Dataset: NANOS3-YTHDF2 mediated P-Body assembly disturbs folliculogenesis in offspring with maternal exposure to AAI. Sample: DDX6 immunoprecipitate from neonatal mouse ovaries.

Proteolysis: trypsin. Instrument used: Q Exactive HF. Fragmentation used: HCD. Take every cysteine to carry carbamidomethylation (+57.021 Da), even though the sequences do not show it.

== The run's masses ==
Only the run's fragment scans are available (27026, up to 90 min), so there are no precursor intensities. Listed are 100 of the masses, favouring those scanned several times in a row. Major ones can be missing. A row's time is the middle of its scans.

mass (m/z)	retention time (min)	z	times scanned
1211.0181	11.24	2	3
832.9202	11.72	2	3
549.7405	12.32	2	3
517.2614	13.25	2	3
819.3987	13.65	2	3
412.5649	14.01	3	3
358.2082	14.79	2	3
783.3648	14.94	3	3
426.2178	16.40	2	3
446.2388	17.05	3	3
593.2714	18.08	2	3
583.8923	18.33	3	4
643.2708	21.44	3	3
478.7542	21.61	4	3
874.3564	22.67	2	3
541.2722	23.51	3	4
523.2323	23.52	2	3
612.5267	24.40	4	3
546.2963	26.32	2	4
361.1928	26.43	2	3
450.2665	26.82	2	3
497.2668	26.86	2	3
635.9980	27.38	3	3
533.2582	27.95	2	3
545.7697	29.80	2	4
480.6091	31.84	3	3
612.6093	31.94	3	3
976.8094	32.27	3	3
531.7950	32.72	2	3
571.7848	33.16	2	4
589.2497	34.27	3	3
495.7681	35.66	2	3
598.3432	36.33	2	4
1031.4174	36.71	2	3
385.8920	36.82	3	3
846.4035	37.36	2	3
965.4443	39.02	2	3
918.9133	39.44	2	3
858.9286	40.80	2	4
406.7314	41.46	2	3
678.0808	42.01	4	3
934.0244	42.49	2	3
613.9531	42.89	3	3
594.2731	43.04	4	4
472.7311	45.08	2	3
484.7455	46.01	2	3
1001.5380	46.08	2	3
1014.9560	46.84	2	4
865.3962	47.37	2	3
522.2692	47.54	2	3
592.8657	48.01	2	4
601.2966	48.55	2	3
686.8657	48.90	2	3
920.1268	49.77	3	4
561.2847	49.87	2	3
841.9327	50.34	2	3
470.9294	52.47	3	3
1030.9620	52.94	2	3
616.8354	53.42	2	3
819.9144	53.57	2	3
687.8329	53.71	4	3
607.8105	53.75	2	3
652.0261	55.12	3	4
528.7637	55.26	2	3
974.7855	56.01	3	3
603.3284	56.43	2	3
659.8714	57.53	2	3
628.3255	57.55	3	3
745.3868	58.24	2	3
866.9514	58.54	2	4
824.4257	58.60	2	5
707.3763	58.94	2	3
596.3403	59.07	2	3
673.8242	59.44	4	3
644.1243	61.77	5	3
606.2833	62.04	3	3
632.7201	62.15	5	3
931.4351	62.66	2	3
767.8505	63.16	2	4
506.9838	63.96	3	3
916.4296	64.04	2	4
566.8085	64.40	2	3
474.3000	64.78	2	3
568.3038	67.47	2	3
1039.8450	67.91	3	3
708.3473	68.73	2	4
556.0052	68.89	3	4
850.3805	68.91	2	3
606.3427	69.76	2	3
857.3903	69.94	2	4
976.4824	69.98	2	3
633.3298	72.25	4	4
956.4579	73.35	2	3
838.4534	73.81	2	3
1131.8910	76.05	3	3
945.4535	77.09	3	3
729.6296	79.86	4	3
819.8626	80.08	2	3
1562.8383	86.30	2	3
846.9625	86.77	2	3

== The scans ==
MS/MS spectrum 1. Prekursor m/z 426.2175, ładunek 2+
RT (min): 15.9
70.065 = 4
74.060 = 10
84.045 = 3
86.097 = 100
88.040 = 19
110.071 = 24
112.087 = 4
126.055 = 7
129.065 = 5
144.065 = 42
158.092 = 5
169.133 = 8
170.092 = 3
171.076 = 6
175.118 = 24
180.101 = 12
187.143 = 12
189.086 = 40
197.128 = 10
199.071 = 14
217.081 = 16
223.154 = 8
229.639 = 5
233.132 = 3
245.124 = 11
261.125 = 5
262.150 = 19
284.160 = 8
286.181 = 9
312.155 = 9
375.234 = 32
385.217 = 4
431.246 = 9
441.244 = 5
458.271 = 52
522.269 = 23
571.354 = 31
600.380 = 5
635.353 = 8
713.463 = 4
Annotation: 175.118 = y1+ +R; 262.150 = y2+ +S; 375.234 = y3+ +I; 522.269 = y4+ +M(+15.99); 635.353 = y5+ +L; 217.081 = b2+ +DT; 158.092 = y1-NH3+; 245.124 = y2-NH3+; 458.271 = y4-CH4SO+; 571.354 = y5-CH4SO+; 199.071 = b2-H2O+; 312.155 = b3-H2O+; 88.040 = a1+; 189.086 = a2+; 233.132 = internal LM(+15.99)-CO; 261.125 = internal LM(+15.99); 74.060 = T immonium; 86.097 = L/I immonium; 112.087 = R-NH3 immonium
Top candidate: DTLM(+15.99)ISR
Confidence in the match: almost certain, 99%

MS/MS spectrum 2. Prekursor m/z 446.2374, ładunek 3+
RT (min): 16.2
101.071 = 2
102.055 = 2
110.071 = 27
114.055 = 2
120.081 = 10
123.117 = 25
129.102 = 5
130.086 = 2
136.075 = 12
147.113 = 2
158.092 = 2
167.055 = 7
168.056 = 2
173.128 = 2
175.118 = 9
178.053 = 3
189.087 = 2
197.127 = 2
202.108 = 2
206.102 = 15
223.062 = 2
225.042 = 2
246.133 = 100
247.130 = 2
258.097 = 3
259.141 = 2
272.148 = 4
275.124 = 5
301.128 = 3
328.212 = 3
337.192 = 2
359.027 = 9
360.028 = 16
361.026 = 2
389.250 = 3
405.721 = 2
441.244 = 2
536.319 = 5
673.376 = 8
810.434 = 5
Annotation: 175.118 = y1+ +R; 389.250 = y3+ +IT; 536.319 = y4+ +F; 673.376 = y5+ +H; 337.192 = y5++; 810.434 = y6+ +H; 405.721 = y6++; 114.055 = b1+ +(+42.01)-A; 158.092 = y1-NH3+; 259.141 = y2-NH3+; 110.071 = H immonium; 120.081 = F immonium; 136.075 = Y immonium
Top candidate: (+42.01)-ALYHHHFITR
Confidence in the match: highly likely, 90%
From: Interleukin enhancer binding factor 3 (Ilf3, A0A1L1STE4)

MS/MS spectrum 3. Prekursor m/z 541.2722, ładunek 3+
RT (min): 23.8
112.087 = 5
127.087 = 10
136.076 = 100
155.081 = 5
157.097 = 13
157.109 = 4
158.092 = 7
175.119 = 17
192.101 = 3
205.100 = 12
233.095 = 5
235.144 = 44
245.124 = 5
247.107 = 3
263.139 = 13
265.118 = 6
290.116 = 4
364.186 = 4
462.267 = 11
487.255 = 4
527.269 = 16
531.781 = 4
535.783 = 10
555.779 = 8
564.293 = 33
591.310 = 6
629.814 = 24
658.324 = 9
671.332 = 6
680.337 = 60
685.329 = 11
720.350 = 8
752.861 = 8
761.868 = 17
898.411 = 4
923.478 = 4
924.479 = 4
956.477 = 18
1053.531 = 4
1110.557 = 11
Annotation: 175.119 = y1+ +R; 462.267 = y4+ +LSS; 591.310 = y5+ +E; 720.350 = y6+ +E; 487.255 = y8++ +PR; 535.783 = y9++ +P; 564.293 = y10++ +G; 629.814 = y11++ +M; 680.337 = y12++ +T; 761.868 = y13++ +Y; 263.139 = b2+ +VY; 364.186 = b3+ +T; 157.109 = y1-H2O+; 158.092 = y1-NH3+; 956.477 = y8-NH3+; 1053.531 = y9-NH3+; 527.269 = y9-NH3++; 1110.557 = y10-NH3+; 555.779 = y10-NH3++; 671.332 = y12-H2O++; 752.861 = y13-H2O++; 235.144 = a2+; 127.087 = internal GP-CO; 155.081 = internal GP; 205.100 = internal TM-CO; 233.095 = internal TM; 247.107 = internal YT-H2O; 265.118 = internal YT; 290.116 = internal TMG; 112.087 = R-NH3 immonium; 136.076 = Y immonium
Top candidate: VYTMGPPREELSSR
Confidence in the match: almost certain, 99%

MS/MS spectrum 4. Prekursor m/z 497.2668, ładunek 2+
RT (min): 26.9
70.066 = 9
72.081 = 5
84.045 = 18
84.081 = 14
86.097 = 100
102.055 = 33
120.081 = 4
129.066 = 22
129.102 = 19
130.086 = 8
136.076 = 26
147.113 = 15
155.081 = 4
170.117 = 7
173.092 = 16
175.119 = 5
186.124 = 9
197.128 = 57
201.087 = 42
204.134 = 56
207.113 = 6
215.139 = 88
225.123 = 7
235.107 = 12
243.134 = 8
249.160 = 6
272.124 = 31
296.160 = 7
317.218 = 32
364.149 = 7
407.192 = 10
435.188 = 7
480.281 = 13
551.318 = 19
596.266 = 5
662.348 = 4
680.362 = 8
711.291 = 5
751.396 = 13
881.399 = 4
Annotation: 147.113 = y1+ +K; 204.134 = y2+ +G; 317.218 = y3+ +L; 480.281 = y4+ +Y; 551.318 = y5+ +A; 680.362 = y6+ +E; 751.396 = y7+ +A; 243.134 = b2+ +EI; 129.102 = y1-H2O+; 130.086 = y1-NH3+; 186.124 = y2-H2O+; 662.348 = y6-H2O+; 225.123 = b2-H2O+; 296.160 = b3-H2O+; 102.055 = a1+; 215.139 = a2+; 173.092 = internal AE-CO; 201.087 = internal AE; 207.113 = internal AY-CO; 235.107 = internal AY; 272.124 = internal AEA; 364.149 = internal EAY; 435.188 = internal AEAY; 84.045 = E-H2O immonium; 84.081 = K-NH3 immonium; 86.097 = L/I immonium; 136.076 = Y immonium
Top candidate: EIAEAYLGK
Confidence in the match: almost certain, 99%
From: Heat shock cognate 71 kDa protein (Hspa8, P63017)

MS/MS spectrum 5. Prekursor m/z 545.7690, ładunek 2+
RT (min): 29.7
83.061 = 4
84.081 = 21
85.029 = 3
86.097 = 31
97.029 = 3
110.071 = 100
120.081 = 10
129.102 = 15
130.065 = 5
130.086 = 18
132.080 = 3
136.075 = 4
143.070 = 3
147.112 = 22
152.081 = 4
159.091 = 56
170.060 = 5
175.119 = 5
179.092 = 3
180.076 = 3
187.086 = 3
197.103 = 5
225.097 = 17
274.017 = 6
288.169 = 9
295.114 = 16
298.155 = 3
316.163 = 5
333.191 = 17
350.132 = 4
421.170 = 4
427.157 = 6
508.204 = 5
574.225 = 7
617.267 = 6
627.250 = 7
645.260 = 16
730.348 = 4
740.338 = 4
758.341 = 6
Annotation: 147.112 = y1+ +K; 333.191 = y2+ +W; 225.097 = b2+ +HS; 427.157 = b4+ +SD; 574.225 = b5+ +F; 645.260 = b6+ +A; 758.341 = b7+ +L; 129.102 = y1-H2O+; 130.086 = y1-NH3+; 316.163 = y2-NH3+; 627.250 = b6-H2O+; 740.338 = b7-H2O+; 197.103 = a2+; 617.267 = a6+; 730.348 = a7+; 350.132 = internal SDF; 421.170 = internal SDFA; 84.081 = K-NH3 immonium; 86.097 = L/I immonium; 110.071 = H immonium; 120.081 = F immonium; 159.091 = W immonium
Top candidate: HSSDFALWK
Confidence in the match: almost certain, 99%
From: Probable cysteine--tRNA ligase, mitochondrial (Cars2, Q8BYM8)

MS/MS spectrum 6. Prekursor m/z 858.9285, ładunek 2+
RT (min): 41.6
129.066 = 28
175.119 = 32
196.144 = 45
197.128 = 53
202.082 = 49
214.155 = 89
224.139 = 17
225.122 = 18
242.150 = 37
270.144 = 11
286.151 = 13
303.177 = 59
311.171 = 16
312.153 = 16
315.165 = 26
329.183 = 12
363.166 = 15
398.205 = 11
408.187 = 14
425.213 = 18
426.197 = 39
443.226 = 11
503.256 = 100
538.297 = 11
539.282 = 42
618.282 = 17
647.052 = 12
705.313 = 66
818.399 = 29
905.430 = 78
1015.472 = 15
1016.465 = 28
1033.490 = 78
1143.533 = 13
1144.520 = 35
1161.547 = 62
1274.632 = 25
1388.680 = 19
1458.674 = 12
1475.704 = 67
Annotation: 175.119 = y1+ +R; 303.177 = y2+ +Q; 503.256 = y4+ +AE; 618.282 = y5+ +D; 705.313 = y6+ +S; 818.399 = y7+ +I; 905.430 = y8+ +S; 1033.490 = y9+ +Q; 1161.547 = y10+ +Q; 1274.632 = y11+ +L; 1388.680 = y12+ +N; 1475.704 = y13+ +S; 242.150 = b2+ +QI; 329.183 = b3+ +S; 443.226 = b4+ +N; 286.151 = y2-NH3+; 1015.472 = y9-H2O+; 1016.465 = y9-NH3+; 1143.533 = y10-H2O+; 1144.520 = y10-NH3+; 1458.674 = y13-NH3+; 224.139 = b2-H2O+; 225.122 = b2-NH3+; 311.171 = b3-H2O+; 312.153 = b3-NH3+; 425.213 = b4-H2O+; 426.197 = b4-NH3+; 538.297 = b5-H2O+; 539.282 = b5-NH3+; 214.155 = a2+; 202.082 = internal SN; 315.165 = internal ISN
Top candidate: QISNLQQSISDAEQR
Confidence in the match: almost certain, 99%
From: Keratin, type II cytoskeletal 1 (KRT1, P04264, Homo sapiens) (or a close relative), a common contaminant

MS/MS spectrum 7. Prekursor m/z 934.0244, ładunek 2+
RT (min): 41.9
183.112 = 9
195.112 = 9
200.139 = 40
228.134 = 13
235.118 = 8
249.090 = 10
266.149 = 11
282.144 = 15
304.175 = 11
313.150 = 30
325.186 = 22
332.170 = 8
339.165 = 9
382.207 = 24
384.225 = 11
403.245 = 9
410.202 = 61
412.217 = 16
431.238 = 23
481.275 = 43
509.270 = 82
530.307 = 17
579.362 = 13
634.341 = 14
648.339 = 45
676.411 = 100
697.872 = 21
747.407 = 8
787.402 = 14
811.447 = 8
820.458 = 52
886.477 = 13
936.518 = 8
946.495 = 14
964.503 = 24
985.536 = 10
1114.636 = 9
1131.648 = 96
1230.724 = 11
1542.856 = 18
Annotation: 579.362 = y5+; 676.411 = y6+ +P; 1131.648 = y11+; 1230.724 = y12+ +V; 1542.856 = y16+; 820.458 = y17++ +P; 228.134 = b2+ +NL; 325.186 = b3+ +P; 509.270 = b5+ +PS; 200.139 = a2+; 481.275 = a5+; 195.112 = internal PP; 235.118 = internal PH; 282.144 = internal PPS; 313.150 = internal PSGA; 332.170 = internal PPH; 339.165 = internal PPSG; 410.202 = internal PPSGA; 412.217 = internal PSGAV; 431.238 = internal PPHV; 530.307 = internal PPHVV
Top candidate: NLPPSGAVPVTGTPPHVVK
Confidence in the match: highly likely, 90%
From: Ras GTPase-activating protein-binding protein 1 (G3bp1, P97855)

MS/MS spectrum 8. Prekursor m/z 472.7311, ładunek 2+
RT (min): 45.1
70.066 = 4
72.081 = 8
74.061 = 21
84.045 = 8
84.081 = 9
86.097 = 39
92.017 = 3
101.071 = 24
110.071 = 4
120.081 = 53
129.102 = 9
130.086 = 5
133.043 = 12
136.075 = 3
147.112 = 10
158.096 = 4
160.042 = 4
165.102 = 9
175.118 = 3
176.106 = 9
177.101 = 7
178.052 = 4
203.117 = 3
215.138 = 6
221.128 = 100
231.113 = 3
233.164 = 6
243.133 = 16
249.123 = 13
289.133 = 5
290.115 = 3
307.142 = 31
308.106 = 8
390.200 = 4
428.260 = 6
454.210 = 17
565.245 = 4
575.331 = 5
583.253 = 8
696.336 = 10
Annotation: 147.112 = y1+ +K; 307.142 = y2+ +C; 454.210 = y3+ +F; 583.253 = y4+ +E; 696.336 = y5+ +L; 249.123 = b2+ +TF; 129.102 = y1-H2O+; 130.086 = y1-NH3+; 289.133 = y2-H2O+; 290.115 = y2-NH3+; 565.245 = y4-H2O+; 231.113 = b2-H2O+; 74.061 = a1+; 221.128 = a2+; 215.138 = internal LE-CO; 243.133 = internal LE; 308.106 = internal FC; 390.200 = internal FLE; 84.045 = E-H2O immonium; 84.081 = K-NH3 immonium; 86.097 = L/I immonium; 120.081 = F immonium; 133.043 = C(cam) immonium
Top candidate: TFLEFCK
Confidence in the match: almost certain, 99%
From: Putative helicase MOV-10 (Mov10, P23249)

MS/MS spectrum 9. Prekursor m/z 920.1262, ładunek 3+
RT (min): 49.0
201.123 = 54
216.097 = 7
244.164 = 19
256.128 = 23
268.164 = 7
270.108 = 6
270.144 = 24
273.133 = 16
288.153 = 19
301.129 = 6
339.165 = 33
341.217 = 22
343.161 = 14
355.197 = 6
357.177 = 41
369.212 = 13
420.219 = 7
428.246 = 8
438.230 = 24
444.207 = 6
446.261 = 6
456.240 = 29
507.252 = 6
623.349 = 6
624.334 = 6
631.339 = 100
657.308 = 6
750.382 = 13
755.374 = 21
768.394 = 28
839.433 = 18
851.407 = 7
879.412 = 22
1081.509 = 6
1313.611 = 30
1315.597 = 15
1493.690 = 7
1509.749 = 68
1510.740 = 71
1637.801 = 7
Annotation: 631.339 = y6+; 768.394 = y7+ +H; 839.433 = y8+ +A; 420.219 = y8++; 1313.611 = y12+; 657.308 = y12++; 1509.749 = y14+ +PV; 755.374 = y14++; 1637.801 = y15+ +Q; 201.123 = b2+ +SL; 288.153 = b3+ +S; 750.382 = y7-H2O+; 270.144 = b3-H2O+; 357.177 = b4-H2O+; 456.240 = b5-H2O+; 216.097 = internal SQ; 1510.740 = y14+ isotope
Top candidate: SLSSVVSVTSSSQPVTCNVAHPATNTK
Confidence in the match: highly likely, 90%

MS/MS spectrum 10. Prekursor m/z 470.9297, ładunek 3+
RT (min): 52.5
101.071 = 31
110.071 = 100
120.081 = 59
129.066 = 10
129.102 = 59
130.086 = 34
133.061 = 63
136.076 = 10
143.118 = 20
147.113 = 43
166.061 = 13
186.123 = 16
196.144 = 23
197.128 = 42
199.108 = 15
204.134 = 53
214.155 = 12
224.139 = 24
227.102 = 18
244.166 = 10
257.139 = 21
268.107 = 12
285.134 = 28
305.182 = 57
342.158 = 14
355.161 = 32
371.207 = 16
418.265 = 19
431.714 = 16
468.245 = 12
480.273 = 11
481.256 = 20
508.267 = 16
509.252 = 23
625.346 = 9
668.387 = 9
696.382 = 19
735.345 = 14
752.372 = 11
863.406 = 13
Annotation: 147.113 = y1+ +K; 204.134 = y2+ +G; 305.182 = y3+ +T; 418.265 = y4+ +I; 752.372 = b6+; 129.102 = y1-H2O+; 130.086 = y1-NH3+; 186.123 = y2-H2O+; 224.139 = b2-H2O+; 371.207 = b3-H2O+; 508.267 = b4-H2O+; 509.252 = b4-NH3+; 735.345 = b6-NH3+; 863.406 = b7-NH3+; 431.714 = b7-H2O++; 101.071 = a1+; 214.155 = a2+; 199.108 = internal PE-CO; 227.102 = internal PE; 257.139 = internal FH-CO; 285.134 = internal FH; 355.161 = internal PEQ; 468.245 = internal PEQL; 110.071 = H immonium; 120.081 = F immonium
Top candidate: QLFHPEQLITGK
Confidence in the match: highly likely, 90%
From: Tubulin alpha-1B chain (Tuba1b, P05213) (or a close relative)

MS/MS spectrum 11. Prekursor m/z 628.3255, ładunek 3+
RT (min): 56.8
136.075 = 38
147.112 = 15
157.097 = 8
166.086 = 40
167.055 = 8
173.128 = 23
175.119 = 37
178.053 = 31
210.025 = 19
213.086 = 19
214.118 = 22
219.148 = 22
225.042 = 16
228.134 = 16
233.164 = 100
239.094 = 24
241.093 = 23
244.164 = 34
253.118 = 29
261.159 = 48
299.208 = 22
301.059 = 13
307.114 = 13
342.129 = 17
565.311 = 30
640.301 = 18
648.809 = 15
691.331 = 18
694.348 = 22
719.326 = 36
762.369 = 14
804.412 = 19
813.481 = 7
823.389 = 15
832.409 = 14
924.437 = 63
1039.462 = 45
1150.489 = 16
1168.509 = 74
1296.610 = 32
Annotation: 175.119 = y1+ +R; 565.311 = y4+ +YNL; 694.348 = y5+ +E; 823.389 = y6+ +E; 924.437 = y7+ +T; 1039.462 = y8+ +D; 1168.509 = y9+ +E; 1296.610 = y10+ +K; 648.809 = y10++; 762.369 = y13++ +GGI; 261.159 = b2+ +IF; 1150.489 = y9-H2O+; 640.301 = y10-NH3++; 233.164 = a2+; 157.097 = internal VG; 214.118 = internal VGG; 228.134 = internal NL; 299.208 = internal GIK; 136.075 = Y immonium
Top candidate: IFVGGIKEDTEEYNLR
Confidence in the match: almost certain, 99%
From: Heterogeneous nuclear ribonucleoprotein A3 (Hnrnpa3, Q8BG05)

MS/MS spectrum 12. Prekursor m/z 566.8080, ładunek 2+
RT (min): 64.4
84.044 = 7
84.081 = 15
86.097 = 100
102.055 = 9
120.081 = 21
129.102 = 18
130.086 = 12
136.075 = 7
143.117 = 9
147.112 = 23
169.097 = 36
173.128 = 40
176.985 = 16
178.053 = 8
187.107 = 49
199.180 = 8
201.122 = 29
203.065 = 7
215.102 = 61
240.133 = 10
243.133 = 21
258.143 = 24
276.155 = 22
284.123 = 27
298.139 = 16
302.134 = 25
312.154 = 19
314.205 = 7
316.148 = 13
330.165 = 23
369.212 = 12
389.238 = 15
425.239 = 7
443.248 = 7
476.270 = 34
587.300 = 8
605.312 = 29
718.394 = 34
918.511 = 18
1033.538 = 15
Annotation: 147.112 = y1+ +K; 276.155 = y2+ +E; 389.238 = y3+ +L; 476.270 = y4+ +S; 605.312 = y5+ +E; 718.394 = y6+ +L; 918.511 = y8+ +SL; 1033.538 = y9+ +D; 215.102 = b2+ +VD; 302.134 = b3+ +S; 129.102 = y1-H2O+; 130.086 = y1-NH3+; 258.143 = y2-H2O+; 587.300 = y5-H2O+; 284.123 = b3-H2O+; 187.107 = a2+; 173.128 = internal SL-CO; 201.122 = internal SL; 203.065 = internal DS; 243.133 = internal LE; 298.139 = internal DSL-H2O; 312.154 = internal LES-H2O; 314.205 = internal SLL; 316.148 = internal DSL; 330.165 = internal LES; 443.248 = internal SLLE; 84.044 = E-H2O immonium; 84.081 = K-NH3 immonium; 86.097 = L/I immonium; 102.055 = E immonium
Top candidate: VDSLLESLEK
Confidence in the match: almost certain, 99%
From: Heterogeneous nuclear ribonucleoproteins C1/C2 (Hnrnpc, Q9Z204)

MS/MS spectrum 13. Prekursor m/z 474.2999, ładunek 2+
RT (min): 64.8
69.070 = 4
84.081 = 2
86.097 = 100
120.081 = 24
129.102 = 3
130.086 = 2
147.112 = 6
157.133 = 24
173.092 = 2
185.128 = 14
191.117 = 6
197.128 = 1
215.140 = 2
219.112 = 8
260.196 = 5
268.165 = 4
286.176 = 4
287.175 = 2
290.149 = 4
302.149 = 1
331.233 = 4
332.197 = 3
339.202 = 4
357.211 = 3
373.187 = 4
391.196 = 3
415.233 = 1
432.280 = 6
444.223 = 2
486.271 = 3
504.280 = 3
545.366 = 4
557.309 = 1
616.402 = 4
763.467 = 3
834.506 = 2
Annotation: 147.112 = y1+ +K; 260.196 = y2+ +I; 331.233 = y3+ +A; 432.280 = y4+ +T; 545.366 = y5+ +I; 616.402 = y6+ +A; 763.467 = y7+ +F; 834.506 = y8+ +A; 185.128 = b2+ +IA; 332.197 = b3+ +F; 129.102 = y1-H2O+; 130.086 = y1-NH3+; 157.133 = a2+; 173.092 = internal TA; 191.117 = internal AF-CO; 197.128 = internal IT-H2O; 215.140 = internal IT; 219.112 = internal AF; 268.165 = internal AIT-H2O; 286.176 = internal AIT; 290.149 = internal AFA; 357.211 = internal AITA; 84.081 = K-NH3 immonium; 86.097 = L/I immonium; 120.081 = F immonium
Top candidate: IAFAITAIK
Confidence in the match: almost certain, 99%
From: Small ribosomal subunit protein uS13 (Rps18, P62270)

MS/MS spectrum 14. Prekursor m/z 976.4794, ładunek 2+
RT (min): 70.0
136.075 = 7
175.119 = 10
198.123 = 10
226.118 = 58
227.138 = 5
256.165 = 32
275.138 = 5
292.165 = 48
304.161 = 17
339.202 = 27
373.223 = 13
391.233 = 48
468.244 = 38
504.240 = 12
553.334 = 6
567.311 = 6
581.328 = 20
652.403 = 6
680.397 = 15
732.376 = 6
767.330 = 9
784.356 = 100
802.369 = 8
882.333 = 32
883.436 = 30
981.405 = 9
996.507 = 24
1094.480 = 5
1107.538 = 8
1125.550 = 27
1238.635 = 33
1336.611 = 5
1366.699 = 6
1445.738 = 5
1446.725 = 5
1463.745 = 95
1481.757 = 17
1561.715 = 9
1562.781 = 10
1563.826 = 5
Annotation: 175.119 = y1+ +R; 304.161 = y2+ +E; 504.240 = y4+ +AE; 882.333 = y7+ +PNS(+79.97); 981.405 = y8+ +V; 1094.480 = y9+ +I; 1336.611 = y11+ +LE; 1561.715 = y13+ +PQ; 292.165 = b2+ +YK; 391.233 = b3+ +V; 784.356 = y7-H3PO4+; 996.507 = y9-H3PO4+; 1125.550 = y10-H3PO4+; 1238.635 = y11-H3PO4+; 1366.699 = y12-H3PO4+; 1463.745 = y13-H3PO4+; 732.376 = y13-H3PO4++; 275.138 = b2-NH3+; 373.223 = b3-H2O+; 198.123 = internal PQ-CO; 226.118 = internal PQ; 339.202 = internal PQL; 468.244 = internal PQLE; 581.328 = internal PQLEI; 680.397 = internal PQLEIV; 136.075 = Y immonium
Top candidate: YKVPQLEIVPNS(+79.97)AEER
Confidence in the match: almost certain, 98%
From: Alpha-S1-casein (CSN1S1, P02662, Bos taurus), a common contaminant

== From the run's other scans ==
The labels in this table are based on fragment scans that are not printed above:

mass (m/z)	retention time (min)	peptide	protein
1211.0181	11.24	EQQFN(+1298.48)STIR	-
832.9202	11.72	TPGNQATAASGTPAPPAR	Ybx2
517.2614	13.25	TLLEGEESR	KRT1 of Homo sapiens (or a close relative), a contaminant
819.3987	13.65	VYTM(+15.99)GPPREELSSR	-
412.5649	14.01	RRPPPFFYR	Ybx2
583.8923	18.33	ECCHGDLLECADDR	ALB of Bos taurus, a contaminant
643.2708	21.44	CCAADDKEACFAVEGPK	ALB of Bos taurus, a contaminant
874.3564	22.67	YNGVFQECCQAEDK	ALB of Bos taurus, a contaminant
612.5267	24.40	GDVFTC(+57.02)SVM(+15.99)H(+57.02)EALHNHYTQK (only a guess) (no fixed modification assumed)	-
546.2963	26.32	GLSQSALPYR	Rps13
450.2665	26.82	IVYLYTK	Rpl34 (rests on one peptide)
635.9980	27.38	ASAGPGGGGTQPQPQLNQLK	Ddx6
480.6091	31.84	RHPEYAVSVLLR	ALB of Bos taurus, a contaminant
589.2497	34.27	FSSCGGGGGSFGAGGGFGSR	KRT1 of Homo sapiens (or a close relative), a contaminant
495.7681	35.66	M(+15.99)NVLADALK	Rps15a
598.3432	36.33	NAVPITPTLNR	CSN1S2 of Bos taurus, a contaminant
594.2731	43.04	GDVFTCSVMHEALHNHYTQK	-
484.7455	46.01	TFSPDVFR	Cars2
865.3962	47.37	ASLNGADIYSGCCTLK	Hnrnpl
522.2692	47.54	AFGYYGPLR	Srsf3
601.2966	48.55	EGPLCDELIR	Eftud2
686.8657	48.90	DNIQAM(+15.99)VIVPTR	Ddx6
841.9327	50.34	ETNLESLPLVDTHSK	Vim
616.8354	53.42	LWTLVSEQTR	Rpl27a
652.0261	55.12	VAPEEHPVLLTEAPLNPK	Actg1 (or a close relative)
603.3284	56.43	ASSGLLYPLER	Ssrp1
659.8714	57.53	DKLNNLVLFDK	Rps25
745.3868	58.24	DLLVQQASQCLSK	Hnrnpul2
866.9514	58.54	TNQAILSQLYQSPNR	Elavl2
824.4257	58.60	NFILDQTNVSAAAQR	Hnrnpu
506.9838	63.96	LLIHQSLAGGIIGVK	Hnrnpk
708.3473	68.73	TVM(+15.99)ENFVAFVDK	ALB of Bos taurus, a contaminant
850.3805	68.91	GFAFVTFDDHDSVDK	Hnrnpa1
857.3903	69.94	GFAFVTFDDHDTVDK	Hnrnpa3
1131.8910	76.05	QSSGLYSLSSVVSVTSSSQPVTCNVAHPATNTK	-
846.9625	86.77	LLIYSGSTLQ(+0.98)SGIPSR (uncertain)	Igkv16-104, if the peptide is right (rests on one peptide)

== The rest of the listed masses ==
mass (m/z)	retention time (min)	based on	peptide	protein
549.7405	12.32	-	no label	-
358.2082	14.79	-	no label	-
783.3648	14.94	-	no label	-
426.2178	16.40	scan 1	DTLM(+15.99)ISR	-
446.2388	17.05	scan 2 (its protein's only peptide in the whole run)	(+42.01)-ALYHHHFITR	Ilf3 (rests on one peptide)
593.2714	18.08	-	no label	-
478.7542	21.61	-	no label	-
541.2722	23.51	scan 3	VYTMGPPREELSSR	-
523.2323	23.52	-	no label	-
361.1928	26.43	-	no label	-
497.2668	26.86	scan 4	EIAEAYLGK	Hspa8
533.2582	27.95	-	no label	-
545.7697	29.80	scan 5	HSSDFALWK	Cars2
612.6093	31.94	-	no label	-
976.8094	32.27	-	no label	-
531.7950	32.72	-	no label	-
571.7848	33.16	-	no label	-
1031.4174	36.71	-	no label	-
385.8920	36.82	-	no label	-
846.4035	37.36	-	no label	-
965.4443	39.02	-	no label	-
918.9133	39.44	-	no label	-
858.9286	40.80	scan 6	QISNLQQSISDAEQR	KRT1 of Homo sapiens (or a close relative), a contaminant
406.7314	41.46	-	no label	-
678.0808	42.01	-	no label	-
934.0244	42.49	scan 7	NLPPSGAVPVTGTPPHVVK	G3bp1
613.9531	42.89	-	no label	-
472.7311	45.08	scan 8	TFLEFCK	Mov10
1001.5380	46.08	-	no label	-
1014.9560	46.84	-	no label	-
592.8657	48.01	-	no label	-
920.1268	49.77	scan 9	SLSSVVSVTSSSQPVTCNVAHPATNTK	-
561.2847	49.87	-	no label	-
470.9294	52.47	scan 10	QLFHPEQLITGK	Tuba1b (or a close relative)
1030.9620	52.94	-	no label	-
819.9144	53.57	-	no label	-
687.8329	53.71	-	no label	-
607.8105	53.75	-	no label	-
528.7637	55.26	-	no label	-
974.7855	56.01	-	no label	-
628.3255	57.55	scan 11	IFVGGIKEDTEEYNLR	Hnrnpa3
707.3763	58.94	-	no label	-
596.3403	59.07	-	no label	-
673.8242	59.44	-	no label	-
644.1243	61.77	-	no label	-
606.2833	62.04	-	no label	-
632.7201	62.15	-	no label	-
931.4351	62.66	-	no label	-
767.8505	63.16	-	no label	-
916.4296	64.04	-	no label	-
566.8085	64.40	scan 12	VDSLLESLEK	Hnrnpc
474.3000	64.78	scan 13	IAFAITAIK	Rps18
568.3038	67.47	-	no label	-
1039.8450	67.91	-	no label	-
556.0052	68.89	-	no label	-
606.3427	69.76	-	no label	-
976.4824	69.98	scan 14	YKVPQLEIVPNS(+79.97)AEER	CSN1S1 of Bos taurus, a contaminant
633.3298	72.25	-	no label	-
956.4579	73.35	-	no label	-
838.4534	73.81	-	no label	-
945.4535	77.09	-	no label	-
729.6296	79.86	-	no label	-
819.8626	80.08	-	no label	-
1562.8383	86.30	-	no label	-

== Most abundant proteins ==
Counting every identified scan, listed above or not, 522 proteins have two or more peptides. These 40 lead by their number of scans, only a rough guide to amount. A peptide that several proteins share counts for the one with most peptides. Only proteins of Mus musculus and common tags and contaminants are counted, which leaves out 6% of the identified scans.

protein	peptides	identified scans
Albumin (ALB, P02769, Bos taurus), a common contaminant	60	274
Trypsin (P00761, Sus scrofa), a common contaminant	21	155
Probable ATP-dependent RNA helicase DDX6 (Ddx6, P54823)	33	146
Keratin, type II cytoskeletal 1 (KRT1, P04264, Homo sapiens), a common contaminant	47	145
Keratin, type I cytoskeletal 10 (KRT10, P13645, Homo sapiens), a common contaminant	45	126
Actin, cytoplasmic 2 (Actg1, P63260)	24	92
Polyadenylate-binding protein 1 (Pabpc1, P29341)	29	91
Filamin-A (Flna, Q8BTM8)	64	88
Keratin, type I cytoskeletal 9 (KRT9, P35527, Homo sapiens), a common contaminant	32	88
Putative helicase MOV-10 (Mov10, P23249)	43	83
Histone H4 (H4c1, P62806)	9	81
Ras GTPase-activating protein-binding protein 1 (G3bp1, P97855)	19	75
Y-box-binding protein 2 (Ybx2, Q9Z2C8)	17	72
Myosin-10 (Myh10, Q61879)	55	71
ATP-dependent RNA helicase A (Dhx9, O70133)	36	69
Regulator of nonsense transcripts 1 (Upf1, Q9EPU0)	43	65
Heat shock cognate 71 kDa protein (Hspa8, P63017)	25	58
Insulin-like growth factor 2 mRNA-binding protein 2 (Igf2bp2, Q5SF07)	23	56
Keratin, type II cytoskeletal 2 epidermal (KRT2, P35908, Homo sapiens), a common contaminant	31	55
Protein LSM14 homolog B (Lsm14b, Q8CGC4)	24	53
Heterogeneous nuclear ribonucleoprotein U (Hnrnpu, Q8VEK3)	22	49
Heterogeneous nuclear ribonucleoprotein A3 (Hnrnpa3, Q8BG05)	16	48
Histone H2B type 1-C/E/G (H2bc4, Q6ZWY9) (or a close relative)	6	42
Vimentin (Vim, P20152)	20	41
Probable cysteine--tRNA ligase, mitochondrial (Cars2, Q8BYM8)	20	39
Immunoglobulin heavy constant gamma 2B (Ighg2b, P01867)	15	36
Heterogeneous nuclear ribonucleoprotein K (Hnrnpk, P61979)	17	35
ELAV-like protein 2 (Elavl2, Q60899)	14	34
Pre-mRNA-processing-splicing factor 8 (Prpf8, Q99PV0)	29	33
RNA-binding protein FXR1 (Fxr1, Q61584)	21	32
U4/U6.U5 tri-snRNP-associated protein 1 (Sart1, Q9Z315)	21	32
Constitutive coactivator of PPAR-gamma-like protein 1 (FAM120A, Q6A0A9)	23	30
Probable ATP-dependent RNA helicase DDX5 (Ddx5, Q61656)	21	30
Insulin-like growth factor 2 mRNA-binding protein 3 (Igf2bp3, Q9CPN8)	17	30
Serine/arginine-rich splicing factor 1 (Srsf1, Q6PDM2)	12	30
Small ribosomal subunit protein eS8 (Rps8, P62242)	10	30
Inositol-3-phosphate synthase 1 (Isyna1, Q9JHU9)	18	29
Heterogeneous nuclear ribonucleoprotein L (Hnrnpl, Q8R081)	15	29
U5 small nuclear ribonucleoprotein 200 kDa helicase (Snrnp200, Q6P4T2)	26	28
Clathrin heavy chain 1 (Cltc, Q68FD5)	23	28